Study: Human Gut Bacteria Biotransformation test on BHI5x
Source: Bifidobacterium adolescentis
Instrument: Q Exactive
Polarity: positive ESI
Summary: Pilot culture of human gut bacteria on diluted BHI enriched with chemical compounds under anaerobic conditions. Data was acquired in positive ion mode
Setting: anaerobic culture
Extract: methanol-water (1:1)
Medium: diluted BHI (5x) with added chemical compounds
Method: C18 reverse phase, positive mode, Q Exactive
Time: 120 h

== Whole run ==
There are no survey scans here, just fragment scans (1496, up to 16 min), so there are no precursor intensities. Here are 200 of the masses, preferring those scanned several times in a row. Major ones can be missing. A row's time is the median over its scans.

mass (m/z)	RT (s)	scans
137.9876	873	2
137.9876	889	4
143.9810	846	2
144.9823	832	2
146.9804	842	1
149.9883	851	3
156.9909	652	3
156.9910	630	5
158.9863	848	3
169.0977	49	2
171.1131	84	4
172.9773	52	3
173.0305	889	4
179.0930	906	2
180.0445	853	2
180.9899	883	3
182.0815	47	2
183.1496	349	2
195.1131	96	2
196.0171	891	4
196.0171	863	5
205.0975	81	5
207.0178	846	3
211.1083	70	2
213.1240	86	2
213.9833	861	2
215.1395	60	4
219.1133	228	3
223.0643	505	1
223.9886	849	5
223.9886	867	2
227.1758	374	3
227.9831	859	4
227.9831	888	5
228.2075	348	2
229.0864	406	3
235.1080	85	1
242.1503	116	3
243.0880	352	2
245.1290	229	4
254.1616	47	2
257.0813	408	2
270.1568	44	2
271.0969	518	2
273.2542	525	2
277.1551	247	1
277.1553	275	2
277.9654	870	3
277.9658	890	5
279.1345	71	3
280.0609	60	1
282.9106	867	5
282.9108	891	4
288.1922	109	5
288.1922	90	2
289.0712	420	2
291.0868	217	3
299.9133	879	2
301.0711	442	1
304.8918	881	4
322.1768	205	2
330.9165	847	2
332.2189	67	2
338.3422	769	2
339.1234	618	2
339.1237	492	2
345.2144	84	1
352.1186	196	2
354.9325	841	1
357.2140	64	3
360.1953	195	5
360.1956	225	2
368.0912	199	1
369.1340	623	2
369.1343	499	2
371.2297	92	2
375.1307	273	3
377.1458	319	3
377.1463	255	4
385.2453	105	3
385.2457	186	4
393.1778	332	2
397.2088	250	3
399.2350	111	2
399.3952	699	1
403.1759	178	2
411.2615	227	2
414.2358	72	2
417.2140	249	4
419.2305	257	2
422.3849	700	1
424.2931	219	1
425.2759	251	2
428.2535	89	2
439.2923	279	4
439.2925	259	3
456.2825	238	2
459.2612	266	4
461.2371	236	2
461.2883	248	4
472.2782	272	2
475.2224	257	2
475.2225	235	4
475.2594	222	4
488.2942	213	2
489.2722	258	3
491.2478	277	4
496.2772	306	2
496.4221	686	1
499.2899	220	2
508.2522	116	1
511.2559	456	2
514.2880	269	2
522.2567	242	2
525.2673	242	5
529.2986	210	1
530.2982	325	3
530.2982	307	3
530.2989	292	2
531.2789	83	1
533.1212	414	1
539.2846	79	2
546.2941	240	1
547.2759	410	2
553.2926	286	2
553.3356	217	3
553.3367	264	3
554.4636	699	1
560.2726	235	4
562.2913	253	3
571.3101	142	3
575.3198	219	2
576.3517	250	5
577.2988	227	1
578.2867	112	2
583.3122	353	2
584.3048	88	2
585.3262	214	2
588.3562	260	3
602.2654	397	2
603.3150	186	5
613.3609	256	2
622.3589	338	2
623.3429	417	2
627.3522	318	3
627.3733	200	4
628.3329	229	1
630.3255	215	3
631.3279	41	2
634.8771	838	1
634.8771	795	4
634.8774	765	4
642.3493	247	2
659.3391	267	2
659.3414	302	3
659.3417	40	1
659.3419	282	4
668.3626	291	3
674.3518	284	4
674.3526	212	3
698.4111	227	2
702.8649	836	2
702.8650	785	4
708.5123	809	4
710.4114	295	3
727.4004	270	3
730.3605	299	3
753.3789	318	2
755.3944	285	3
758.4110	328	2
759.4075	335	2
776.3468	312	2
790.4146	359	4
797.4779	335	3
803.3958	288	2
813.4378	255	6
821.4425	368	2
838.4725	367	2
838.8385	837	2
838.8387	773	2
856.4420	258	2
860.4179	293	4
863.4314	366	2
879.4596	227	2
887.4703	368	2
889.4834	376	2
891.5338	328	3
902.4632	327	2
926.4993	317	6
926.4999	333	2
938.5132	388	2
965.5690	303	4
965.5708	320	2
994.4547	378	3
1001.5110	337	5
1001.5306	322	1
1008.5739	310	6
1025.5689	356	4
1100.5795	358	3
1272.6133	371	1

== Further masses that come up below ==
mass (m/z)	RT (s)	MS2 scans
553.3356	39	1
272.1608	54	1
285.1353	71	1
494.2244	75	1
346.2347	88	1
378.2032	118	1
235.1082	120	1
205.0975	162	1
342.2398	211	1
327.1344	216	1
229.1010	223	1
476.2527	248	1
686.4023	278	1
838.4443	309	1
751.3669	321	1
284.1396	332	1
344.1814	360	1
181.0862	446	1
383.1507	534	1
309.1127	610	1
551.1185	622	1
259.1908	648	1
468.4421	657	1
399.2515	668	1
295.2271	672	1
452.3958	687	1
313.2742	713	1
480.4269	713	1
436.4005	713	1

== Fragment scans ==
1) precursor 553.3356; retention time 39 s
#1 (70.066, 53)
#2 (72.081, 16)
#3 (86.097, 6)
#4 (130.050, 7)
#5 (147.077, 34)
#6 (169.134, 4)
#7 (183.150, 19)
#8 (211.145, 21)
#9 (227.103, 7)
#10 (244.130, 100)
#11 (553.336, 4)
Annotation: Tentatively CC(C)CC(N)C(=O)N1CCCC1C(=O)NC(C(=O)N1CCCC1C(=O)NC(CCC(N)=O)C(=O)O)C(C)C or a related isomer (C26H44N6O7, [M+H]+).
Candidates for C26H44N6O7 [M+H]+, with the chance of each:
  33% CC(C)CC(N)C(=O)N1CCCC1C(=O)NC(C(=O)N1CCCC1C(=O)NC(CCC(N)=O)C(=O)O)C(C)C
  67% none of these
Fragment ions:
  553.336 = precursor
  244.130 = C10H18N3O4+
  227.103 = C10H15N2O4+
  211.145 = C11H19N2O2+
  183.150 = C10H19N2O+
  147.077 = C5H11N2O3+
  130.050 = C5H8NO3+
  86.097 = C5H12N+
  72.081 = C4H10N+
  70.066 = C4H8N+

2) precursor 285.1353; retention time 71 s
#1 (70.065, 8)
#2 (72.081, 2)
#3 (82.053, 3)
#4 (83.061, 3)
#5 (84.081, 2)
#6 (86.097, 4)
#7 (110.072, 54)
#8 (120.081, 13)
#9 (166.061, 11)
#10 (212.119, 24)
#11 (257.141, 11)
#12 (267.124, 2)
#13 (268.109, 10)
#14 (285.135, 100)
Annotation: Tentatively CYCLO(-HIS-PHE), O=C1NC(Cc2cnc[nH]2)C(=O)NC1Cc1ccccc1 or a related isomer (C15H16N4O2, [M+H]+). Class: Carboxylic acids and derivatives.
Fragment ions:
  285.135 = precursor
  268.109 = C15H14N3O2+
  257.141 = C14H17N4O+
  212.119 = C13H14N3+
  166.061 = C7H8N3O2+
  120.081 = C8H10N+
  110.072 = C5H8N3+
  86.097 = C5H12N+
  83.061 = C4H7N2+
  70.065 = C4H8N+

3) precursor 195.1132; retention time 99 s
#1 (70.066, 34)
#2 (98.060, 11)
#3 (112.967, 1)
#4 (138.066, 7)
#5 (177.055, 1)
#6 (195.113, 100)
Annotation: Tentatively O=C1C2CCCN2C(=O)C2CCCN12 or a related isomer (C10H14N2O2, [M+H]+). Class: Carboxylic acids and derivatives.
Fragment ions:
  195.113 = precursor
  98.060 = C5H8NO+
  70.066 = C4H8N+

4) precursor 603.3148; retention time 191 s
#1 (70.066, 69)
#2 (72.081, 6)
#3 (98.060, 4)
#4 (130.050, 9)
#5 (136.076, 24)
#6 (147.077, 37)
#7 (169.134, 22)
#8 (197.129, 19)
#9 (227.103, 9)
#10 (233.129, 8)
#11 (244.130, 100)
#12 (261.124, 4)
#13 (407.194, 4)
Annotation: Likely CC(C)C(N)C(=O)N1CCCC1C(=O)NC(Cc1ccc(O)cc1)C(=O)N1CCCC1C(=O)NC(CCC(N)=O)C(=O)O or a close isomer (C29H42N6O8, [M+H]+). Class: Polypeptides.
Fragment ions:
  261.124 = C14H17N2O3+
  244.130 = C10H18N3O4+
  233.129 = C13H17N2O2+
  197.129 = C10H17N2O2+
  169.134 = C9H17N2O+
  147.077 = C5H11N2O3+
  136.076 = C8H10NO+
  130.050 = C5H8NO3+
  72.081 = C4H10N+
  70.066 = C4H8N+

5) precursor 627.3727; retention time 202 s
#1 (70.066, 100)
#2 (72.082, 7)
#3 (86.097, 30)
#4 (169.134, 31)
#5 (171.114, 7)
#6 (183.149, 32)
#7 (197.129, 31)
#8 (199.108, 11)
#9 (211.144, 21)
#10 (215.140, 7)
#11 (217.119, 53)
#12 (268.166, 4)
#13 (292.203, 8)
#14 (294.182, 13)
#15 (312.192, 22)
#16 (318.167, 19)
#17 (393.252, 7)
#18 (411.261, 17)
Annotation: Tentatively CCC(C)C(NC(=O)C1CCCN1C(=O)C(N)C(C)C)C(=O)NC(C(=O)N1CCCC1C(=O)NC(C(=O)O)C(C)O)C(C)O or a related isomer (C29H50N6O9, [M+H]+). Class: Polypeptides.
Candidates for C29H50N6O9 [M+H]+, with the chance of each:
  12% CCC(C)C(NC(=O)C1CCCN1C(=O)C(N)C(C)C)C(=O)NC(C(=O)N1CCCC1C(=O)NC(C(=O)O)C(C)O)C(C)O
  3% CC(C)CC(NC(=O)C1CCCN1C(=O)C(N)C(C)C)C(=O)NC(C(=O)N1CCCC1C(=O)NC(C(=O)O)C(C)O)C(C)O (in silico)
  85% none of these
Fragment ions:
  411.261 = C20H35N4O5+
  318.167 = C13H24N3O6+
  312.192 = C15H26N3O4+
  294.182 = C15H24N3O3+
  292.203 = C16H26N3O2+
  268.166 = C13H22N3O3+
  217.119 = C9H17N2O4+
  211.144 = C11H19N2O2+
  199.108 = C9H15N2O3+
  197.129 = C10H17N2O2+
  183.149 = C10H19N2O+
  171.114 = C8H15N2O2+
  169.134 = C9H17N2O+
  86.097 = C5H12N+
  72.082 = C4H10N+
  70.066 = C4H8N+

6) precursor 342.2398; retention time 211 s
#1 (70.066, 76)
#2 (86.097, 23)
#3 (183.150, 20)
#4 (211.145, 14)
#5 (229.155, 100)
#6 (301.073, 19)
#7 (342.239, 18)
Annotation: [M+H]+ of diprotin A (C17H31N3O4); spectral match. CCC(C)C(N)C(=O)N1CCCC1C(=O)NC(C(=O)O)C(C)CC No standard was run, so an isomer is possible. (Organic acids and derivatives > Carboxylic acids and derivatives).
Fragment ions:
  342.239 = precursor
  229.155 = C11H21N2O3+
  211.145 = C11H19N2O2+
  183.150 = C10H19N2O+
  86.097 = C5H12N+
  70.066 = C4H8N+

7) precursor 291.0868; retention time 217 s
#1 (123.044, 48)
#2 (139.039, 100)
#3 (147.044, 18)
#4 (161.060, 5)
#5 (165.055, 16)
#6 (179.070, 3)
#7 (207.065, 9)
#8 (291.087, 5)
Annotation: [M+H]+ of epicatechin (C15H14O6); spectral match. Oc1cc(O)c2c(c1)OC(c1ccc(O)c(O)c1)C(O)C2 Alternative with the same formula: 3`,4,4`,5,7-Pentahydroxyflavan (Oc1cc(O)c2c(c1)OC(c1ccc(O)c(O)c1)CC2O). Class: Phenylpropanoids and polyketides / Flavonoids.
Fragment ions:
  291.087 = precursor
  207.065 = C11H11O4+
  179.070 = C10H11O3+
  165.055 = C9H9O3+
  161.060 = C10H9O2+
  147.044 = C9H7O2+
  139.039 = C7H7O3+
  123.044 = C7H7O2+

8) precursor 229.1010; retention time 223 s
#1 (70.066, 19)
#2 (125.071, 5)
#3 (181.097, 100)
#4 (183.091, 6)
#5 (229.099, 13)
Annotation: Tentatively cyclo(methionylpropyl), CSCCC1NC(=O)C2CCCN2C1=O or a related isomer (C10H16N2O2S, [M+H]+).
Fragment ions:
  229.099 = precursor
  181.097 = C9H13N2O2+
  125.071 = C6H9N2O+
  70.066 = C4H8N+

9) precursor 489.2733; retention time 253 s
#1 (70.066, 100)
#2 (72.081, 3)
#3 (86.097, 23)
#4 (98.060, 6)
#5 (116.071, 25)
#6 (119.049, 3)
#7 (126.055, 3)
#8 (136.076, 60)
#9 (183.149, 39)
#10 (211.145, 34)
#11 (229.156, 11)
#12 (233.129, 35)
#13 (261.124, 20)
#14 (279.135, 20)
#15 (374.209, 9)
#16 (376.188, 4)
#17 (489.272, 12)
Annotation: Tentatively CC(C)CC(N)C(=O)N1CCCC1C(=O)NC(Cc1ccc(O)cc1)C(=O)N1CCCC1C(=O)O or a related isomer (C25H36N4O6, [M+H]+). Class: Polypeptides.
Fragment ions:
  489.272 = precursor
  376.188 = C19H26N3O5+
  374.209 = C20H28N3O4+
  279.135 = C14H19N2O4+
  261.124 = C14H17N2O3+
  233.129 = C13H17N2O2+
  211.145 = C11H19N2O2+
  183.149 = C10H19N2O+
  136.076 = C8H10NO+
  116.071 = C5H10NO2+
  98.060 = C5H8NO+
  86.097 = C5H12N+
  70.066 = C4H8N+

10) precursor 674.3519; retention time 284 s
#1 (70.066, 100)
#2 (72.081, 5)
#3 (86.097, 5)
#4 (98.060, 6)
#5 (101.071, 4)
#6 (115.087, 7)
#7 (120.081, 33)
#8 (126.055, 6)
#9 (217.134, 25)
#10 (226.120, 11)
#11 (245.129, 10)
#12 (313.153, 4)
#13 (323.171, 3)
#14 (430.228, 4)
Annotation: Tentatively CC(C)C(NC(=O)C(CO)NC(=O)C(CCC(N)=O)NC(=O)C1CCCN1C(=O)C1CCCN1C(=O)C(N)Cc1ccccc1)C(=O)O or a related isomer (C32H47N7O9, [M+H]+). Class: Polypeptides.
Fragment ions:
  245.129 = C14H17N2O2+
  226.120 = C10H16N3O3+
  217.134 = C13H17N2O+
  126.055 = C6H8NO2+
  120.081 = C8H10N+
  115.087 = C5H11N2O+
  98.060 = C5H8NO+
  86.097 = C5H12N+
  72.081 = C4H10N+
  70.066 = C4H8N+

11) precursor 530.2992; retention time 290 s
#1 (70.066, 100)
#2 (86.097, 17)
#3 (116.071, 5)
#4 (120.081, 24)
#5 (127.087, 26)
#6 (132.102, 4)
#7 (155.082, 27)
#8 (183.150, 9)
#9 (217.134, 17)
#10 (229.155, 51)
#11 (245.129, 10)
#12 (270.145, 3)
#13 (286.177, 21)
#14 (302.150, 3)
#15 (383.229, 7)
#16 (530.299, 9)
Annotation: Tentatively CCC(C)C(NC(=O)C1CCCN1C(=O)CNC(=O)C1CCCN1C(=O)C(N)Cc1ccccc1)C(=O)O or a related isomer (C27H39N5O6, [M+H]+). Class: Polypeptides.
Candidates for C27H39N5O6 [M+H]+, with the chance of each:
  40% CCC(C)C(NC(=O)C1CCCN1C(=O)CNC(=O)C1CCCN1C(=O)C(N)Cc1ccccc1)C(=O)O
  4% CC(C)CC(NC(=O)C1CCCN1C(=O)CNC(=O)C1CCCN1C(=O)C(N)Cc1ccccc1)C(=O)O (in silico)
  56% none of these
Fragment ions:
  530.299 = precursor
  383.229 = C18H31N4O5+
  286.177 = C13H24N3O4+
  245.129 = C14H17N2O2+
  229.155 = C11H21N2O3+
  217.134 = C13H17N2O+
  183.150 = C10H19N2O+
  155.082 = C7H11N2O2+
  127.087 = C6H11N2O+
  120.081 = C8H10N+
  116.071 = C5H10NO2+
  86.097 = C5H12N+
  70.066 = C4H8N+

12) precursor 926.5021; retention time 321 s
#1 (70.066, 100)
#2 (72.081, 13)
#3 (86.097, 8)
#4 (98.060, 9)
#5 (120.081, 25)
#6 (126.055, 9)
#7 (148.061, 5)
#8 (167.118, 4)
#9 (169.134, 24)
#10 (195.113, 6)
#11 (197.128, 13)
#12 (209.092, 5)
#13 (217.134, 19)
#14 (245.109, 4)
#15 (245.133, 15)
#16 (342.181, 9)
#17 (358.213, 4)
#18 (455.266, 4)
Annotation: Tentatively CCC(C)C(NC(=O)C(Cc1ccccc1)NC(=O)C1CCCN1C(=O)C1CCCN1C(=O)C(N)C(C)C)C(=O)NC(CCC(N)=O)C(=O)N1CCCC1C(=O)NC(CCC(=O)O)C(=O)O or a related isomer (C45H67N9O12, [M+H]+).
Candidates for C45H67N9O12 [M+H]+, with the chance of each:
  15% CCC(C)C(NC(=O)C(Cc1ccccc1)NC(=O)C1CCCN1C(=O)C1CCCN1C(=O)C(N)C(C)C)C(=O)NC(CCC(N)=O)C(=O)N1CCCC1C(=O)NC(CCC(=O)O)C(=O)O
  4% CC(C)CC(NC(=O)C(Cc1ccccc1)NC(=O)C1CCCN1C(=O)C1CCCN1C(=O)C(N)C(C)C)C(=O)NC(CCC(N)=O)C(=O)N1CCCC1C(=O)NC(CCC(=O)O)C(=O)O (in silico)
  81% none of these
Fragment ions:
  342.181 = C19H24N3O3+
  245.133 = C19H17+
  245.109 = C5H17N4O7+
  217.134 = C13H17N2O+
  209.092 = C10H13N2O3+
  197.128 = C10H17N2O2+
  195.113 = C10H15N2O2+
  169.134 = C9H17N2O+
  167.118 = C9H15N2O+
  148.061 = C5H10NO4+
  126.055 = C6H8NO2+
  120.081 = C8H10N+
  98.060 = C5H8NO+
  86.097 = C5H12N+
  72.081 = C4H10N+
  70.066 = C4H8N+

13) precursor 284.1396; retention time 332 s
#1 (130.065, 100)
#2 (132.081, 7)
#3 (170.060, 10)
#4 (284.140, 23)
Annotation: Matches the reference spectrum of cyclo(L-Trp-L-Pro). Formula C16H17N3O2, ion [M+H]+, structure O=C1NC(Cc2c[nH]c3ccccc23)C(=O)N2CCCC12. Class: Organic acids and derivatives / Carboxylic acids and derivatives.
Fragment ions:
  284.140 = precursor
  170.060 = C11H8NO+
  132.081 = C9H10N+ (*Cc1c[nH]c2ccccc12)
  130.065 = C9H8N+ indolylmethyl (quinolinium)

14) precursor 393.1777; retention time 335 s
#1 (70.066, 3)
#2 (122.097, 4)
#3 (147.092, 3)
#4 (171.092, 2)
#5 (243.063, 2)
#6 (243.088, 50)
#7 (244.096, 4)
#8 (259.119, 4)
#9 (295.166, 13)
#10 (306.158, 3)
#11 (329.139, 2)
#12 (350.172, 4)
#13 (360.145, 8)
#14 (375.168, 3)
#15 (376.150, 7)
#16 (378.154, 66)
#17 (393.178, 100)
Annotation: [M+H]+ of C18H24N4O6, probably Cc1cc2c(cc1C)N(CC(O)C(O)C(O)CO)c1[nH]c(=O)[nH]c(=O)c1N2C.
Candidates for C18H24N4O6 [M+H]+, with the chance of each:
  72% Cc1cc2c(cc1C)N(CC(O)C(O)C(O)CO)c1[nH]c(=O)[nH]c(=O)c1N2C
  28% none of these
Fragment ions:
  393.178 = precursor
  378.154 = C17H22N4O6+•
  376.150 = C18H22N3O6+
  350.172 = C17H24N3O5+
  295.166 = C15H23N2O4+
  243.088 = C12H11N4O2+
  147.092 = C9H11N2+
  122.097 = C8H12N+
  70.066 = C4H8N+

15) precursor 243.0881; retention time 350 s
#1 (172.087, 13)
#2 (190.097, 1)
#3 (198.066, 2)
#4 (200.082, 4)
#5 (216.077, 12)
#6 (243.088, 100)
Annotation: Neutral formula C12H10N4O2 ([M+H]+); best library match lumichrome, SMILES Cc1cc2nc3nc(O)nc(O)c3nc2cc1C. (Organoheterocyclic compounds / Pteridines and derivatives).
Fragment ions:
  243.088 = precursor
  216.077 = C11H10N3O2+
  200.082 = C11H10N3O+
  198.066 = C11H8N3O+
  172.087 = C10H10N3+

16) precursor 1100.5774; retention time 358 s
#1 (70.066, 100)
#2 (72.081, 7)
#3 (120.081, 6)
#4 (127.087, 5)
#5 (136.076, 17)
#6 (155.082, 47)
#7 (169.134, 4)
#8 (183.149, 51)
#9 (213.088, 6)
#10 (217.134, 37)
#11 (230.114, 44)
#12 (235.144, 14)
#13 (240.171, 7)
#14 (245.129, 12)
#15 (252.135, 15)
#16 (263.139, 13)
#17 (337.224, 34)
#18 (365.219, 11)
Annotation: Tentatively CCC(C)C(NC(=O)C1CCCN1C(=O)CNC(=O)C1CCCN1C(=O)C(Cc1ccccc1)NC(=O)C1CCCN1C(=O)C(Cc1ccc(O)cc1)NC(=O)C(N)C(C)C)C(=O)N1CCCC1C(=O)NC(CC(N)=O)C(=O)O or a related isomer (C55H77N11O13, [M+H]+). Class: Carboxylic acids and derivatives.
Fragment ions:
  337.224 = C17H29N4O3+
  263.139 = C14H19N2O3+
  252.135 = C12H18N3O3+
  245.129 = C14H17N2O2+
  240.171 = C12H22N3O2+
  235.144 = C13H19N2O2+
  230.114 = C9H16N3O4+
  217.134 = C13H17N2O+
  183.149 = C10H19N2O+
  169.134 = C9H17N2O+
  155.082 = C7H11N2O2+
  136.076 = C8H10NO+
  127.087 = C6H11N2O+
  120.081 = C8H10N+
  72.081 = C4H10N+
  70.066 = C4H8N+

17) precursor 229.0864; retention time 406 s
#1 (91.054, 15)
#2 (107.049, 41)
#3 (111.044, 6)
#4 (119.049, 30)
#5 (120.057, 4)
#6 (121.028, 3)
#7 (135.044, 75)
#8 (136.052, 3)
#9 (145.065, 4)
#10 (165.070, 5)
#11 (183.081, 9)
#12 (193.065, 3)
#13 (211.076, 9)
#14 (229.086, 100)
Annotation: [M+H]+ of C14H12O3, probably O=C1C=C(C=Cc2ccc(O)cc2)C=C(O)C1. Class: Stilbenes.
Candidates for C14H12O3 [M+H]+, with the chance of each:
  75% O=C1C=C(C=Cc2ccc(O)cc2)C=C(O)C1
  25% none of these
Fragment ions:
  229.086 = precursor
  211.076 = C14H11O2+
  183.081 = C13H11O+
  165.070 = C13H9+
  145.065 = C10H9O+
  135.044 = C8H7O2+ (*C=CC1=CC(=O)CC(O)=C1)
  119.049 = C8H7O+ (*C=Cc1ccc(O)cc1)
  111.044 = C6H7O2+ (*C1=CC(=O)CC(O)=C1)
  107.049 = C7H7O+
  91.054 = C7H7+ benzyl/tropylium

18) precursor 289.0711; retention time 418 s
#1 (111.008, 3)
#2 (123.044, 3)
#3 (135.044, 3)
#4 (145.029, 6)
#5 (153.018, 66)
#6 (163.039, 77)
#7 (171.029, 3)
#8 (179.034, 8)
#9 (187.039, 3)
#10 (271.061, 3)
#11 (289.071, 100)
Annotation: Likely Eriodictyol, O=C1CC(c2ccc(O)c(O)c2)Oc2cc(O)cc(O)c21 or a close isomer (C15H12O6, [M+H]+). Class: Linear 1,3-diarylpropanoids.
Candidates for C15H12O6 [M+H]+, with the chance of each:
  47% Eriodictyol, O=C1CC(c2ccc(O)c(O)c2)Oc2cc(O)cc(O)c21
  22% 2',3,4,4',6'-pentahydroxychalcone, O=C(C=Cc1ccc(O)c(O)c1)c1c(O)cc(O)cc1O
  31% none of these
Fragment ions:
  289.071 = precursor
  187.039 = C11H7O3+
  179.034 = C9H7O4+
  163.039 = C9H7O3+
  153.018 = C7H5O4+
  145.029 = C9H5O2+
  135.044 = C8H7O2+

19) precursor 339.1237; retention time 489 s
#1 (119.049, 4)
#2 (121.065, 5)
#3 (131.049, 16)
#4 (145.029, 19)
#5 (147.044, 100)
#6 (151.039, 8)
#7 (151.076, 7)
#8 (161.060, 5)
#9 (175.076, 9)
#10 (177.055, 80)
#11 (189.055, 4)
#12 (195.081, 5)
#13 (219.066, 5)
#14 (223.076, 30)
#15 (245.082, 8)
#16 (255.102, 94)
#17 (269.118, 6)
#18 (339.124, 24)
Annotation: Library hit: Demethoxycurcumin; C20H18O5; [M+H]+; COc1cc(C=CC(=O)CC(=O)C=Cc2ccc(O)cc2)ccc1O. Belongs to Phenylpropanoids and polyketides / Diarylheptanoids.
Fragment ions:
  339.124 = precursor
  269.118 = C17H17O3+
  255.102 = C16H15O3+
  245.082 = C14H13O4+ (*C=CC(=O)CC(=O)C=Cc1ccc(O)c(OC)c1)
  223.076 = C15H11O2+
  219.066 = C12H11O4+ (*C(=O)CC(=O)C=Cc1ccc(O)c(OC)c1)
  189.055 = C11H9O3+
  177.055 = C10H9O3+ feruloyl acylium
  175.076 = C11H11O2+
  161.060 = C10H9O2+ (*CC(=O)C=Cc1ccc(O)cc1)
  151.076 = C9H11O2+
  151.039 = C8H7O3+
  147.044 = C9H7O2+ coumaroyl acylium
  145.029 = C9H5O2+
  131.049 = C9H7O+
  121.065 = C8H9O+ (*C=Cc1ccc(O)cc1)

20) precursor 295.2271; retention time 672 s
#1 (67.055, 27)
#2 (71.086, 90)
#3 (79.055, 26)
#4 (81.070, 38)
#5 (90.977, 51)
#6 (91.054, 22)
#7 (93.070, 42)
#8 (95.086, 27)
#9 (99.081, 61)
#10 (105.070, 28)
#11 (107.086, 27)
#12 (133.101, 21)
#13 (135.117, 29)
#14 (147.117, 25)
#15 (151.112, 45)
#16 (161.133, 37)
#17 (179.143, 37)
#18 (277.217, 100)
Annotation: Tentatively the lipid FA 18:3;O (C18H30O3, [M+H]+).
Fragment ions:
  277.217 = C18H29O2+
  179.143 = C12H19O+
  161.133 = C12H17+
  151.112 = C10H15O+
  147.117 = C11H15+
  135.117 = C10H15+
  133.101 = C10H13+
  107.086 = C8H11+
  105.070 = C8H9+
  99.081 = C6H11O+
  95.086 = C7H11+
  93.070 = C7H9+
  91.054 = C7H7+
  81.070 = C6H9+
  79.055 = C6H7+
  71.086 = C5H11+
  67.055 = C5H7+

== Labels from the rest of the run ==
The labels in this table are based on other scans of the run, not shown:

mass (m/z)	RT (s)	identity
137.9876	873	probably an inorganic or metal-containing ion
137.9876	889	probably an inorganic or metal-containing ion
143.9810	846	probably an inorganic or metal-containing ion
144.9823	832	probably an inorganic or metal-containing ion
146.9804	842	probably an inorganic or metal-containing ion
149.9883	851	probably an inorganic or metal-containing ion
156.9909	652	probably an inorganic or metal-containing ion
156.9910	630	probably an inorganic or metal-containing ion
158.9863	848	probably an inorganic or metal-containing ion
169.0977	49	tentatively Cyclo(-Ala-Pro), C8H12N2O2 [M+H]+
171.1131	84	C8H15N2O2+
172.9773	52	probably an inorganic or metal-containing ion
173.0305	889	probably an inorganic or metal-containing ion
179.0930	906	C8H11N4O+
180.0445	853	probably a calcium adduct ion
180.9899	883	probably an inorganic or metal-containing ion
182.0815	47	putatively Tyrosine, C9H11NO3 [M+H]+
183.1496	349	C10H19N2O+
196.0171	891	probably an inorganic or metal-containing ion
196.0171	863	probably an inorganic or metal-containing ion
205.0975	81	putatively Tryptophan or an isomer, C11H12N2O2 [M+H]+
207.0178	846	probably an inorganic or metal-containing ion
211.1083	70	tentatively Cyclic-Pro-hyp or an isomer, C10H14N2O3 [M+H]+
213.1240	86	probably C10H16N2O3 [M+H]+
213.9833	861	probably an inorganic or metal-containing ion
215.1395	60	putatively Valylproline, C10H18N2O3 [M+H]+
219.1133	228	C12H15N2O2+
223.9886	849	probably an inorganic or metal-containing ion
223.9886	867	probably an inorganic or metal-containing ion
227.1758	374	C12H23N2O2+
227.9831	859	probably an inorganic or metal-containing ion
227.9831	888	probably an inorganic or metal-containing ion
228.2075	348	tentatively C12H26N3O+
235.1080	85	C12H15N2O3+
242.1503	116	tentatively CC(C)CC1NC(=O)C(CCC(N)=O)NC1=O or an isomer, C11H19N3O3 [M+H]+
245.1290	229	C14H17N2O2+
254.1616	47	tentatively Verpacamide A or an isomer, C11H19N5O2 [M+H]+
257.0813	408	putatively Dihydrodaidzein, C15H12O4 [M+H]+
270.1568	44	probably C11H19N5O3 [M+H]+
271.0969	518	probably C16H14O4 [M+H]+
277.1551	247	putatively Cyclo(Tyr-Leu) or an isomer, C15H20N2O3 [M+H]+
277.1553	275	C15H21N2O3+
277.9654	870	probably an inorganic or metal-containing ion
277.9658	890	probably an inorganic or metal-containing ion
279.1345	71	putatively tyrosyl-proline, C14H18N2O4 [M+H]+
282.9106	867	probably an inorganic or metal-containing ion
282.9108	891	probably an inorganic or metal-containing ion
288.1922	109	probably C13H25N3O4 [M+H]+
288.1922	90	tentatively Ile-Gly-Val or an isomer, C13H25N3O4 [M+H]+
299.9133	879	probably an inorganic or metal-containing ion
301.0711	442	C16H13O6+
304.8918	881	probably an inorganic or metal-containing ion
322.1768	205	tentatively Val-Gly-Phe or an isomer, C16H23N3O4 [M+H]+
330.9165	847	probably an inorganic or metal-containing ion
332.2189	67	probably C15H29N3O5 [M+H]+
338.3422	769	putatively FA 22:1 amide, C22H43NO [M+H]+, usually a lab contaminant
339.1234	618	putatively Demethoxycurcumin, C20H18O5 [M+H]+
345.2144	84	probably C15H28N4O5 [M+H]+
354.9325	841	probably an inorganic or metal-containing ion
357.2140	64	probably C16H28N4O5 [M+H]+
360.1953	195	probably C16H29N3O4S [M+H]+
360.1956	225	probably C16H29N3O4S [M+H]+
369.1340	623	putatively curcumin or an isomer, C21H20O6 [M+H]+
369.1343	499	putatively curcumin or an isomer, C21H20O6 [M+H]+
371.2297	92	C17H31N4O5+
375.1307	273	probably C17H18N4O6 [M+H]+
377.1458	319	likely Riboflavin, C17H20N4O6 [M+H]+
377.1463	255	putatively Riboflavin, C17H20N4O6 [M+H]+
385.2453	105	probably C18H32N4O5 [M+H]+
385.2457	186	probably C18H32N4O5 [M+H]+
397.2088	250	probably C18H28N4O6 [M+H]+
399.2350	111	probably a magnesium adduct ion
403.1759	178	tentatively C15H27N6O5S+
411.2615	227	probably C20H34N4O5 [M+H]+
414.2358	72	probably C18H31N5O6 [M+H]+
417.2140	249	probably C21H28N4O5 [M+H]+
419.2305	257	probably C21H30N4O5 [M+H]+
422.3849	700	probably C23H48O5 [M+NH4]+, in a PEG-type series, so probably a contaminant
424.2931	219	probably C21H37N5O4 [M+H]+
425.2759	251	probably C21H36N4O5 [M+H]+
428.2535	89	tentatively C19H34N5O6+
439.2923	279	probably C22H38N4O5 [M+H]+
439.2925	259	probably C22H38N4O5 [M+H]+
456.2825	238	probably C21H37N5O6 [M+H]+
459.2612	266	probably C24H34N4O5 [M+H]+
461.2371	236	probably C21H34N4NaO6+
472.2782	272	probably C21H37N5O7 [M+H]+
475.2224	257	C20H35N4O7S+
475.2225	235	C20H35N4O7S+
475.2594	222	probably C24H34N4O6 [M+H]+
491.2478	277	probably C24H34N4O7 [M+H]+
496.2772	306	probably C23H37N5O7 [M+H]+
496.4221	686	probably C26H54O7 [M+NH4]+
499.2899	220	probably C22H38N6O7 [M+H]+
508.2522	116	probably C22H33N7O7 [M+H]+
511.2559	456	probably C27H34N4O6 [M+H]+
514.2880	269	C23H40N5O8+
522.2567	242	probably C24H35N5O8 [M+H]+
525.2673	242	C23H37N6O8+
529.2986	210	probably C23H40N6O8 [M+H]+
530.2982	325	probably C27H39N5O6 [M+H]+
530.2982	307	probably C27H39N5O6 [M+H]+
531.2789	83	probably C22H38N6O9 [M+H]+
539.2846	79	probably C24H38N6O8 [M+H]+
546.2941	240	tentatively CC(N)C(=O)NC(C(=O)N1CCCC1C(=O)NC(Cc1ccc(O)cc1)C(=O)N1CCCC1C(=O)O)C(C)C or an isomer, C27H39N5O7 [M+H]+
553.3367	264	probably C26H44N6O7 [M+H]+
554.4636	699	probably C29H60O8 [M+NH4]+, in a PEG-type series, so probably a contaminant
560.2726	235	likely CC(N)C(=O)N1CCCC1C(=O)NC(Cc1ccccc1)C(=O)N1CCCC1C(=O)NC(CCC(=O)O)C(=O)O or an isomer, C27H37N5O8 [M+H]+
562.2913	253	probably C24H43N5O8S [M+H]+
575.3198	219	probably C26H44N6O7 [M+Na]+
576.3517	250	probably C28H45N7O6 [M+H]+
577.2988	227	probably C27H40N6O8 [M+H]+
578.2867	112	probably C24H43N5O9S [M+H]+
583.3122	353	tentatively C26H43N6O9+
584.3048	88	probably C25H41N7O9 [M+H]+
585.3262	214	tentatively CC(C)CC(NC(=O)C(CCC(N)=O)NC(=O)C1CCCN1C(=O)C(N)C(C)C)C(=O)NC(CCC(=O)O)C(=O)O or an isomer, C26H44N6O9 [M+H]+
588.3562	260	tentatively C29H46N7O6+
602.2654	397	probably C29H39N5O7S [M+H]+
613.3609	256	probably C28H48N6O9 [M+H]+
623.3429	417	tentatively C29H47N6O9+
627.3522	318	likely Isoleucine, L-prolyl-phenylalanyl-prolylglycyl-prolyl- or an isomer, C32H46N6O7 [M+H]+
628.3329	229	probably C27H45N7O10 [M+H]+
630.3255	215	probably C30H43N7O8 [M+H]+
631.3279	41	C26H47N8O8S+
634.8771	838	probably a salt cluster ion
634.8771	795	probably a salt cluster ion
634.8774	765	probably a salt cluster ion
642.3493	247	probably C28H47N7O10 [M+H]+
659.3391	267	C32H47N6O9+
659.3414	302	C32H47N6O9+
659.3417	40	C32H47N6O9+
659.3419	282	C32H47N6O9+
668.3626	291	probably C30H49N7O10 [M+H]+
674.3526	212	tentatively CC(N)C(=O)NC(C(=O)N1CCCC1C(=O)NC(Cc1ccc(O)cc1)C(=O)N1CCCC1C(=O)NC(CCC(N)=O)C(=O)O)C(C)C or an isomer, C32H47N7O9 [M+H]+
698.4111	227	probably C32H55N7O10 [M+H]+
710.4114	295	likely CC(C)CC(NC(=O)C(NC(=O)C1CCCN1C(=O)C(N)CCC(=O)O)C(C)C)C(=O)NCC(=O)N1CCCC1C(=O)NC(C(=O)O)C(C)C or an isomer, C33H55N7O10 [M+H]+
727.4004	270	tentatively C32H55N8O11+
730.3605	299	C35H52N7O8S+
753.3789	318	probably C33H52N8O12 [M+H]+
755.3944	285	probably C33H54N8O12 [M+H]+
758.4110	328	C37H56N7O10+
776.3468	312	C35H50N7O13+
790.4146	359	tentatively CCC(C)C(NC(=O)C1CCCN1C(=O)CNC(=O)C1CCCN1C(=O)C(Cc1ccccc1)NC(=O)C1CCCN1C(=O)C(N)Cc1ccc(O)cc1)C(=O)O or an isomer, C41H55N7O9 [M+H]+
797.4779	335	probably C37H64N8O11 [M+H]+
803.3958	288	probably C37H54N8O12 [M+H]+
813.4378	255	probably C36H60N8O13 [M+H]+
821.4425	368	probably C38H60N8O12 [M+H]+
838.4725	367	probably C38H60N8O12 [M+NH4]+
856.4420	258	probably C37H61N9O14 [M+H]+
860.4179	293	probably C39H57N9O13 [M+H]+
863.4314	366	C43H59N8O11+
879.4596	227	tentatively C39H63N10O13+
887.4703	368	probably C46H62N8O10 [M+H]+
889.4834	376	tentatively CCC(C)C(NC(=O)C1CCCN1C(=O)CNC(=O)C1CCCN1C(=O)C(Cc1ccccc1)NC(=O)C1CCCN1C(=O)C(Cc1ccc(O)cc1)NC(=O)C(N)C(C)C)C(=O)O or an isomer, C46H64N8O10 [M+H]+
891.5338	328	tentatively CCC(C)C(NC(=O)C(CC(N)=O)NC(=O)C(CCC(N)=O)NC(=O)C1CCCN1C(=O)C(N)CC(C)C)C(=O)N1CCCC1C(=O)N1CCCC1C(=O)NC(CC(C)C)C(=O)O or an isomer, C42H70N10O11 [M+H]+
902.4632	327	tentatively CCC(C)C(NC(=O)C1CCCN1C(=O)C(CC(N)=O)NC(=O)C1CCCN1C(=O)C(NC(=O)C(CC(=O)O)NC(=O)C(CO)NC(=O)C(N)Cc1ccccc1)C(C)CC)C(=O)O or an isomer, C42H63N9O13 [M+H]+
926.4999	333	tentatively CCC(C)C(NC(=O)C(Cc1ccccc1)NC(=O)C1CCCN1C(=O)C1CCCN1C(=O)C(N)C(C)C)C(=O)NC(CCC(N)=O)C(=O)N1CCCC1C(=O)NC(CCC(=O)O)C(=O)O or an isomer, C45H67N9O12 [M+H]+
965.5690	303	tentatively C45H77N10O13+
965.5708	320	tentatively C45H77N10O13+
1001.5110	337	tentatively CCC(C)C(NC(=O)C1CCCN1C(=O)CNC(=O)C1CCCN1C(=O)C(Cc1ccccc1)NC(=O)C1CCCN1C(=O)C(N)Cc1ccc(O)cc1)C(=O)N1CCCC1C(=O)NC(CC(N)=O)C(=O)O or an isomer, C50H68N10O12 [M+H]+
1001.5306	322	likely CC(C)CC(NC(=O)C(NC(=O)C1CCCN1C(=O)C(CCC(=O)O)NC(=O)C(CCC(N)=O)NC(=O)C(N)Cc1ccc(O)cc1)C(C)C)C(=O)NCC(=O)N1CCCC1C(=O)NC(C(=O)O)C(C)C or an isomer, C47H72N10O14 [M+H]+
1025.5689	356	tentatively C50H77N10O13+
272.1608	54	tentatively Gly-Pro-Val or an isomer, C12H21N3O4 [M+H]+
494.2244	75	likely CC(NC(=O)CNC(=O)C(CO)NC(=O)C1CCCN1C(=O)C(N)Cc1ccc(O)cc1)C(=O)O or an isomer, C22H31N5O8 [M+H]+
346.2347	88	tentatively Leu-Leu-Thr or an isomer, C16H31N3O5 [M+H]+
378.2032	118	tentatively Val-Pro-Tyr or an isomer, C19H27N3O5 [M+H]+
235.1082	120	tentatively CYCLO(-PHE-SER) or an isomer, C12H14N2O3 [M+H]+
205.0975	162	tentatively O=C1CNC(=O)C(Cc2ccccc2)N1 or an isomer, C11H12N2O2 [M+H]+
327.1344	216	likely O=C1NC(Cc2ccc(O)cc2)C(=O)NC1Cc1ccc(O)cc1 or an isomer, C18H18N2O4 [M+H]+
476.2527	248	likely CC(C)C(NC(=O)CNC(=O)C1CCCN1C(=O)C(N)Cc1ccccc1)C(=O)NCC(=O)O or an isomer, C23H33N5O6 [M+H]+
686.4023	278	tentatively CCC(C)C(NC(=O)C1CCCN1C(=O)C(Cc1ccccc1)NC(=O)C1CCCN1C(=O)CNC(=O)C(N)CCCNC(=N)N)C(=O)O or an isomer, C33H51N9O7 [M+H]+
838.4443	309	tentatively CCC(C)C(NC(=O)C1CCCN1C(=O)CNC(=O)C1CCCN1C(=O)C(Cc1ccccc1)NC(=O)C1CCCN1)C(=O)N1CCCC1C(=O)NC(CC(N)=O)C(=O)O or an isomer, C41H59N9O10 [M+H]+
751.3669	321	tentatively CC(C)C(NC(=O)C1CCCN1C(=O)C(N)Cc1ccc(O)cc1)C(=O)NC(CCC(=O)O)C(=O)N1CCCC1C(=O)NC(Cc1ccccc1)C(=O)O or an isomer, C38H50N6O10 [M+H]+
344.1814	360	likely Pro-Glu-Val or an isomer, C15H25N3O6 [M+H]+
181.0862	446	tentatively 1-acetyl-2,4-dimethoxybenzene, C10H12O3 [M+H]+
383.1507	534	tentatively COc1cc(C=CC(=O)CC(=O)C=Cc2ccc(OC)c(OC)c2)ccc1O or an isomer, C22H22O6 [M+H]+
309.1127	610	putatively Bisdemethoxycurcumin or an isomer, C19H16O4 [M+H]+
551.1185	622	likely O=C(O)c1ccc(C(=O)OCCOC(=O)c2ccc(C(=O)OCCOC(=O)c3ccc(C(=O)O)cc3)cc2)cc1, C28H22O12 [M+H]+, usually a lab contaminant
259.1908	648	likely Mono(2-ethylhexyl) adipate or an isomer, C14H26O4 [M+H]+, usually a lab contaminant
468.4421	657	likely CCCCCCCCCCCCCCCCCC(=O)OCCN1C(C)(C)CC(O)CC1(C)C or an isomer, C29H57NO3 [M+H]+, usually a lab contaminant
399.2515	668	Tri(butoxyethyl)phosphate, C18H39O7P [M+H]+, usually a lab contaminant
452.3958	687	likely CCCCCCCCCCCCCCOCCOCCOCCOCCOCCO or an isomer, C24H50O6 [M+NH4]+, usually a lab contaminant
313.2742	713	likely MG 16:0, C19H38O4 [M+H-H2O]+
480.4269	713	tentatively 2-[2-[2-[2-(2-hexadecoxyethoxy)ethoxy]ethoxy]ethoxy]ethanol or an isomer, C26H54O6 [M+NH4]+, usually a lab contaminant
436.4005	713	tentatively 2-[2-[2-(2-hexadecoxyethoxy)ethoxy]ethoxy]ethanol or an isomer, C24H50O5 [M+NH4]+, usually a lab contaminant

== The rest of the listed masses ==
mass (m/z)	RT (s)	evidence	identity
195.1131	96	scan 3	tentatively O=C1C2CCCN2C(=O)C2CCCN12 or an isomer, C10H14N2O2 [M+H]+
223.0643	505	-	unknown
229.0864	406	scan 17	likely O=C1C=C(C=Cc2ccc(O)cc2)C=C(O)C1, C14H12O3 [M+H]+
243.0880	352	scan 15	putatively lumichrome, C12H10N4O2 [M+H]+
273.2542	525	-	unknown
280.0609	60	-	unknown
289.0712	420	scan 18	likely Eriodictyol or an isomer, C15H12O6 [M+H]+
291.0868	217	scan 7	putatively epicatechin or an isomer, C15H14O6 [M+H]+
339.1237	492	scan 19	putatively Demethoxycurcumin, C20H18O5 [M+H]+
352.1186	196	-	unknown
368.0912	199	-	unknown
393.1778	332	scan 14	likely Cc1cc2c(cc1C)N(CC(O)C(O)C(O)CO)c1[nH]c(=O)[nH]c(=O)c1N2C, C18H24N4O6 [M+H]+
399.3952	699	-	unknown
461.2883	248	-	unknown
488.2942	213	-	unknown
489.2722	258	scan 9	tentatively CC(C)CC(N)C(=O)N1CCCC1C(=O)NC(Cc1ccc(O)cc1)C(=O)N1CCCC1C(=O)O or an isomer, C25H36N4O6 [M+H]+
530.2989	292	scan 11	tentatively CCC(C)C(NC(=O)C1CCCN1C(=O)CNC(=O)C1CCCN1C(=O)C(N)Cc1ccccc1)C(=O)O or an isomer, C27H39N5O6 [M+H]+
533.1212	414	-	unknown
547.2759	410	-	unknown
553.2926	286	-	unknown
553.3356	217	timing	probably [M+H]+ of the molecule that gives 575.3198 (C26H44N6O7)
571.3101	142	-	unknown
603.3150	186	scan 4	likely CC(C)C(N)C(=O)N1CCCC1C(=O)NC(Cc1ccc(O)cc1)C(=O)N1CCCC1C(=O)NC(CCC(N)=O)C(=O)O or an isomer, C29H42N6O8 [M+H]+
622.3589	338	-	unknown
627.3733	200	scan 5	tentatively CCC(C)C(NC(=O)C1CCCN1C(=O)C(N)C(C)C)C(=O)NC(C(=O)N1CCCC1C(=O)NC(C(=O)O)C(C)O)C(C)O or an isomer, C29H50N6O9 [M+H]+
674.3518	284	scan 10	tentatively CC(C)C(NC(=O)C(CO)NC(=O)C(CCC(N)=O)NC(=O)C1CCCN1C(=O)C1CCCN1C(=O)C(N)Cc1ccccc1)C(=O)O or an isomer, C32H47N7O9 [M+H]+
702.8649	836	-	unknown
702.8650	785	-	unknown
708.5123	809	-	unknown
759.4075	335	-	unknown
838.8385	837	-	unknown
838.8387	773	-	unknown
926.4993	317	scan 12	tentatively CCC(C)C(NC(=O)C(Cc1ccccc1)NC(=O)C1CCCN1C(=O)C1CCCN1C(=O)C(N)C(C)C)C(=O)NC(CCC(N)=O)C(=O)N1CCCC1C(=O)NC(CCC(=O)O)C(=O)O or an isomer, C45H67N9O12 [M+H]+
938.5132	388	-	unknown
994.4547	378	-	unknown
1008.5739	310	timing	probably [2M+NH4]+ of the molecule that gives 496.2772 (C23H37N5O7)
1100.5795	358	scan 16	tentatively CCC(C)C(NC(=O)C1CCCN1C(=O)CNC(=O)C1CCCN1C(=O)C(Cc1ccccc1)NC(=O)C1CCCN1C(=O)C(Cc1ccc(O)cc1)NC(=O)C(N)C(C)C)C(=O)N1CCCC1C(=O)NC(CC(N)=O)C(=O)O or an isomer, C55H77N11O13 [M+H]+
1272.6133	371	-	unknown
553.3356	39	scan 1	tentatively CC(C)CC(N)C(=O)N1CCCC1C(=O)NC(C(=O)N1CCCC1C(=O)NC(CCC(N)=O)C(=O)O)C(C)C or an isomer, C26H44N6O7 [M+H]+
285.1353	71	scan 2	tentatively CYCLO(-HIS-PHE) or an isomer, C15H16N4O2 [M+H]+
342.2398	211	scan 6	putatively diprotin A or an isomer, C17H31N3O4 [M+H]+
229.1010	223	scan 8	tentatively cyclo(methionylpropyl) or an isomer, C10H16N2O2S [M+H]+
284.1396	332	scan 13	putatively cyclo(L-Trp-L-Pro), C16H17N3O2 [M+H]+
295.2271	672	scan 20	tentatively FA 18:3;O, C18H30O3 [M+H]+

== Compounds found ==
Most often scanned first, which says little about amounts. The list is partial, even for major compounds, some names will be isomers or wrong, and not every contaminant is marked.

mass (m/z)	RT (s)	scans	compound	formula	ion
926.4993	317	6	tentatively CCC(C)C(NC(=O)C(Cc1ccccc1)NC(=O)C1CCCN1C(=O)C1CCCN1C(=O)C(N)C(C)C)C(=O)NC(CCC(N)=O)C(=O)N1CCCC1C(=O)NC(CCC(=O)O)C(=O)O or an isomer	C45H67N9O12	[M+H]+
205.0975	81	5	putatively Tryptophan or an isomer	C11H12N2O2	[M+H]+
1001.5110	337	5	tentatively CCC(C)C(NC(=O)C1CCCN1C(=O)CNC(=O)C1CCCN1C(=O)C(Cc1ccccc1)NC(=O)C1CCCN1C(=O)C(N)Cc1ccc(O)cc1)C(=O)N1CCCC1C(=O)NC(CC(N)=O)C(=O)O or an isomer	C50H68N10O12	[M+H]+
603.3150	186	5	likely CC(C)C(N)C(=O)N1CCCC1C(=O)NC(Cc1ccc(O)cc1)C(=O)N1CCCC1C(=O)NC(CCC(N)=O)C(=O)O or an isomer	C29H42N6O8	[M+H]+
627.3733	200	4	tentatively CCC(C)C(NC(=O)C1CCCN1C(=O)C(N)C(C)C)C(=O)NC(C(=O)N1CCCC1C(=O)NC(C(=O)O)C(C)O)C(C)O or an isomer	C29H50N6O9	[M+H]+
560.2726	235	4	likely CC(N)C(=O)N1CCCC1C(=O)NC(Cc1ccccc1)C(=O)N1CCCC1C(=O)NC(CCC(=O)O)C(=O)O or an isomer	C27H37N5O8	[M+H]+
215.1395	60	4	putatively Valylproline	C10H18N2O3	[M+H]+
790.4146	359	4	tentatively CCC(C)C(NC(=O)C1CCCN1C(=O)CNC(=O)C1CCCN1C(=O)C(Cc1ccccc1)NC(=O)C1CCCN1C(=O)C(N)Cc1ccc(O)cc1)C(=O)O or an isomer	C41H55N7O9	[M+H]+
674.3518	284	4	tentatively CC(C)C(NC(=O)C(CO)NC(=O)C(CCC(N)=O)NC(=O)C1CCCN1C(=O)C1CCCN1C(=O)C(N)Cc1ccccc1)C(=O)O or an isomer	C32H47N7O9	[M+H]+
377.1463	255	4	putatively Riboflavin	C17H20N4O6	[M+H]+
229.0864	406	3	likely O=C1C=C(C=Cc2ccc(O)cc2)C=C(O)C1	C14H12O3	[M+H]+
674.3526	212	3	tentatively CC(N)C(=O)NC(C(=O)N1CCCC1C(=O)NC(Cc1ccc(O)cc1)C(=O)N1CCCC1C(=O)NC(CCC(N)=O)C(=O)O)C(C)C or an isomer	C32H47N7O9	[M+H]+
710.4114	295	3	likely CC(C)CC(NC(=O)C(NC(=O)C1CCCN1C(=O)C(N)CCC(=O)O)C(C)C)C(=O)NCC(=O)N1CCCC1C(=O)NC(C(=O)O)C(C)C or an isomer	C33H55N7O10	[M+H]+
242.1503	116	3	tentatively CC(C)CC1NC(=O)C(CCC(N)=O)NC1=O or an isomer	C11H19N3O3	[M+H]+
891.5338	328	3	tentatively CCC(C)C(NC(=O)C(CC(N)=O)NC(=O)C(CCC(N)=O)NC(=O)C1CCCN1C(=O)C(N)CC(C)C)C(=O)N1CCCC1C(=O)N1CCCC1C(=O)NC(CC(C)C)C(=O)O or an isomer	C42H70N10O11	[M+H]+
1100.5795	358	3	tentatively CCC(C)C(NC(=O)C1CCCN1C(=O)CNC(=O)C1CCCN1C(=O)C(Cc1ccccc1)NC(=O)C1CCCN1C(=O)C(Cc1ccc(O)cc1)NC(=O)C(N)C(C)C)C(=O)N1CCCC1C(=O)NC(CC(N)=O)C(=O)O or an isomer	C55H77N11O13	[M+H]+
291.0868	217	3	putatively epicatechin or an isomer	C15H14O6	[M+H]+
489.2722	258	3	tentatively CC(C)CC(N)C(=O)N1CCCC1C(=O)NC(Cc1ccc(O)cc1)C(=O)N1CCCC1C(=O)O or an isomer	C25H36N4O6	[M+H]+
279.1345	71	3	putatively tyrosyl-proline	C14H18N2O4	[M+H]+
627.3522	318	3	likely Isoleucine, L-prolyl-phenylalanyl-prolylglycyl-prolyl- or an isomer	C32H46N6O7	[M+H]+
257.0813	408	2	putatively Dihydrodaidzein	C15H12O4	[M+H]+
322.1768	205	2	tentatively Val-Gly-Phe or an isomer	C16H23N3O4	[M+H]+
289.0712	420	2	likely Eriodictyol or an isomer	C15H12O6	[M+H]+
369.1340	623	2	putatively curcumin or an isomer	C21H20O6	[M+H]+
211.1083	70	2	tentatively Cyclic-Pro-hyp or an isomer	C10H14N2O3	[M+H]+
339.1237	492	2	putatively Demethoxycurcumin	C20H18O5	[M+H]+
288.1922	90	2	tentatively Ile-Gly-Val or an isomer	C13H25N3O4	[M+H]+
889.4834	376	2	tentatively CCC(C)C(NC(=O)C1CCCN1C(=O)CNC(=O)C1CCCN1C(=O)C(Cc1ccccc1)NC(=O)C1CCCN1C(=O)C(Cc1ccc(O)cc1)NC(=O)C(N)C(C)C)C(=O)O or an isomer	C46H64N8O10	[M+H]+
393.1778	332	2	likely Cc1cc2c(cc1C)N(CC(O)C(O)C(O)CO)c1[nH]c(=O)[nH]c(=O)c1N2C	C18H24N4O6	[M+H]+
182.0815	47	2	putatively Tyrosine	C9H11NO3	[M+H]+
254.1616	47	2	tentatively Verpacamide A or an isomer	C11H19N5O2	[M+H]+
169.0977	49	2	tentatively Cyclo(-Ala-Pro)	C8H12N2O2	[M+H]+
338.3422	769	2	putatively FA 22:1 amide, usually a lab contaminant	C22H43NO	[M+H]+
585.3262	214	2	tentatively CC(C)CC(NC(=O)C(CCC(N)=O)NC(=O)C1CCCN1C(=O)C(N)C(C)C)C(=O)NC(CCC(=O)O)C(=O)O or an isomer	C26H44N6O9	[M+H]+
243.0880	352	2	putatively lumichrome	C12H10N4O2	[M+H]+
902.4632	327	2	tentatively CCC(C)C(NC(=O)C1CCCN1C(=O)C(CC(N)=O)NC(=O)C1CCCN1C(=O)C(NC(=O)C(CC(=O)O)NC(=O)C(CO)NC(=O)C(N)Cc1ccccc1)C(C)CC)C(=O)O or an isomer	C42H63N9O13	[M+H]+
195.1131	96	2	tentatively O=C1C2CCCN2C(=O)C2CCCN12 or an isomer	C10H14N2O2	[M+H]+
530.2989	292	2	tentatively CCC(C)C(NC(=O)C1CCCN1C(=O)CNC(=O)C1CCCN1C(=O)C(N)Cc1ccccc1)C(=O)O or an isomer	C27H39N5O6	[M+H]+
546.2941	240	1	tentatively CC(N)C(=O)NC(C(=O)N1CCCC1C(=O)NC(Cc1ccc(O)cc1)C(=O)N1CCCC1C(=O)O)C(C)C or an isomer	C27H39N5O7	[M+H]+
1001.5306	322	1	likely CC(C)CC(NC(=O)C(NC(=O)C1CCCN1C(=O)C(CCC(=O)O)NC(=O)C(CCC(N)=O)NC(=O)C(N)Cc1ccc(O)cc1)C(C)C)C(=O)NCC(=O)N1CCCC1C(=O)NC(C(=O)O)C(C)C or an isomer	C47H72N10O14	[M+H]+
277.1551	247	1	putatively Cyclo(Tyr-Leu) or an isomer	C15H20N2O3	[M+H]+
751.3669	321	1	tentatively CC(C)C(NC(=O)C1CCCN1C(=O)C(N)Cc1ccc(O)cc1)C(=O)NC(CCC(=O)O)C(=O)N1CCCC1C(=O)NC(Cc1ccccc1)C(=O)O or an isomer	C38H50N6O10	[M+H]+
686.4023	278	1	tentatively CCC(C)C(NC(=O)C1CCCN1C(=O)C(Cc1ccccc1)NC(=O)C1CCCN1C(=O)CNC(=O)C(N)CCCNC(=N)N)C(=O)O or an isomer	C33H51N9O7	[M+H]+
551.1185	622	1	likely O=C(O)c1ccc(C(=O)OCCOC(=O)c2ccc(C(=O)OCCOC(=O)c3ccc(C(=O)O)cc3)cc2)cc1, usually a lab contaminant	C28H22O12	[M+H]+
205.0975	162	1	tentatively O=C1CNC(=O)C(Cc2ccccc2)N1 or an isomer	C11H12N2O2	[M+H]+
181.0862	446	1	tentatively 1-acetyl-2,4-dimethoxybenzene	C10H12O3	[M+H]+
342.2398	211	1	putatively diprotin A or an isomer	C17H31N3O4	[M+H]+
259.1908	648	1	likely Mono(2-ethylhexyl) adipate or an isomer, usually a lab contaminant	C14H26O4	[M+H]+
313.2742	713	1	likely MG 16:0	C19H38O4	[M+H-H2O]+
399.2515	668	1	Tri(butoxyethyl)phosphate, usually a lab contaminant	C18H39O7P	[M+H]+
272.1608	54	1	tentatively Gly-Pro-Val or an isomer	C12H21N3O4	[M+H]+
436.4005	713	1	tentatively 2-[2-[2-(2-hexadecoxyethoxy)ethoxy]ethoxy]ethanol or an isomer, usually a lab contaminant	C24H50O5	[M+NH4]+
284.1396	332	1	putatively cyclo(L-Trp-L-Pro)	C16H17N3O2	[M+H]+
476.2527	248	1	likely CC(C)C(NC(=O)CNC(=O)C1CCCN1C(=O)C(N)Cc1ccccc1)C(=O)NCC(=O)O or an isomer	C23H33N5O6	[M+H]+
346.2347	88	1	tentatively Leu-Leu-Thr or an isomer	C16H31N3O5	[M+H]+
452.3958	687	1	likely CCCCCCCCCCCCCCOCCOCCOCCOCCOCCO or an isomer, usually a lab contaminant	C24H50O6	[M+NH4]+
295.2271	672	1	tentatively FA 18:3;O	C18H30O3	[M+H]+
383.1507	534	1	tentatively COc1cc(C=CC(=O)CC(=O)C=Cc2ccc(OC)c(OC)c2)ccc1O or an isomer	C22H22O6	[M+H]+
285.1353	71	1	tentatively CYCLO(-HIS-PHE) or an isomer	C15H16N4O2	[M+H]+
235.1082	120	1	tentatively CYCLO(-PHE-SER) or an isomer	C12H14N2O3	[M+H]+
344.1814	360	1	likely Pro-Glu-Val or an isomer	C15H25N3O6	[M+H]+
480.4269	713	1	tentatively 2-[2-[2-[2-(2-hexadecoxyethoxy)ethoxy]ethoxy]ethoxy]ethanol or an isomer, usually a lab contaminant	C26H54O6	[M+NH4]+
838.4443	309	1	tentatively CCC(C)C(NC(=O)C1CCCN1C(=O)CNC(=O)C1CCCN1C(=O)C(Cc1ccccc1)NC(=O)C1CCCN1)C(=O)N1CCCC1C(=O)NC(CC(N)=O)C(=O)O or an isomer	C41H59N9O10	[M+H]+
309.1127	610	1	putatively Bisdemethoxycurcumin or an isomer	C19H16O4	[M+H]+
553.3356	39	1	tentatively CC(C)CC(N)C(=O)N1CCCC1C(=O)NC(C(=O)N1CCCC1C(=O)NC(CCC(N)=O)C(=O)O)C(C)C or an isomer	C26H44N6O7	[M+H]+
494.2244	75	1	likely CC(NC(=O)CNC(=O)C(CO)NC(=O)C1CCCN1C(=O)C(N)Cc1ccc(O)cc1)C(=O)O or an isomer	C22H31N5O8	[M+H]+
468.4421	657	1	likely CCCCCCCCCCCCCCCCCC(=O)OCCN1C(C)(C)CC(O)CC1(C)C or an isomer, usually a lab contaminant	C29H57NO3	[M+H]+
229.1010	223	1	tentatively cyclo(methionylpropyl) or an isomer	C10H16N2O2S	[M+H]+
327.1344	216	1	likely O=C1NC(Cc2ccc(O)cc2)C(=O)NC1Cc1ccc(O)cc1 or an isomer	C18H18N2O4	[M+H]+
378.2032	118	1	tentatively Val-Pro-Tyr or an isomer	C19H27N3O5	[M+H]+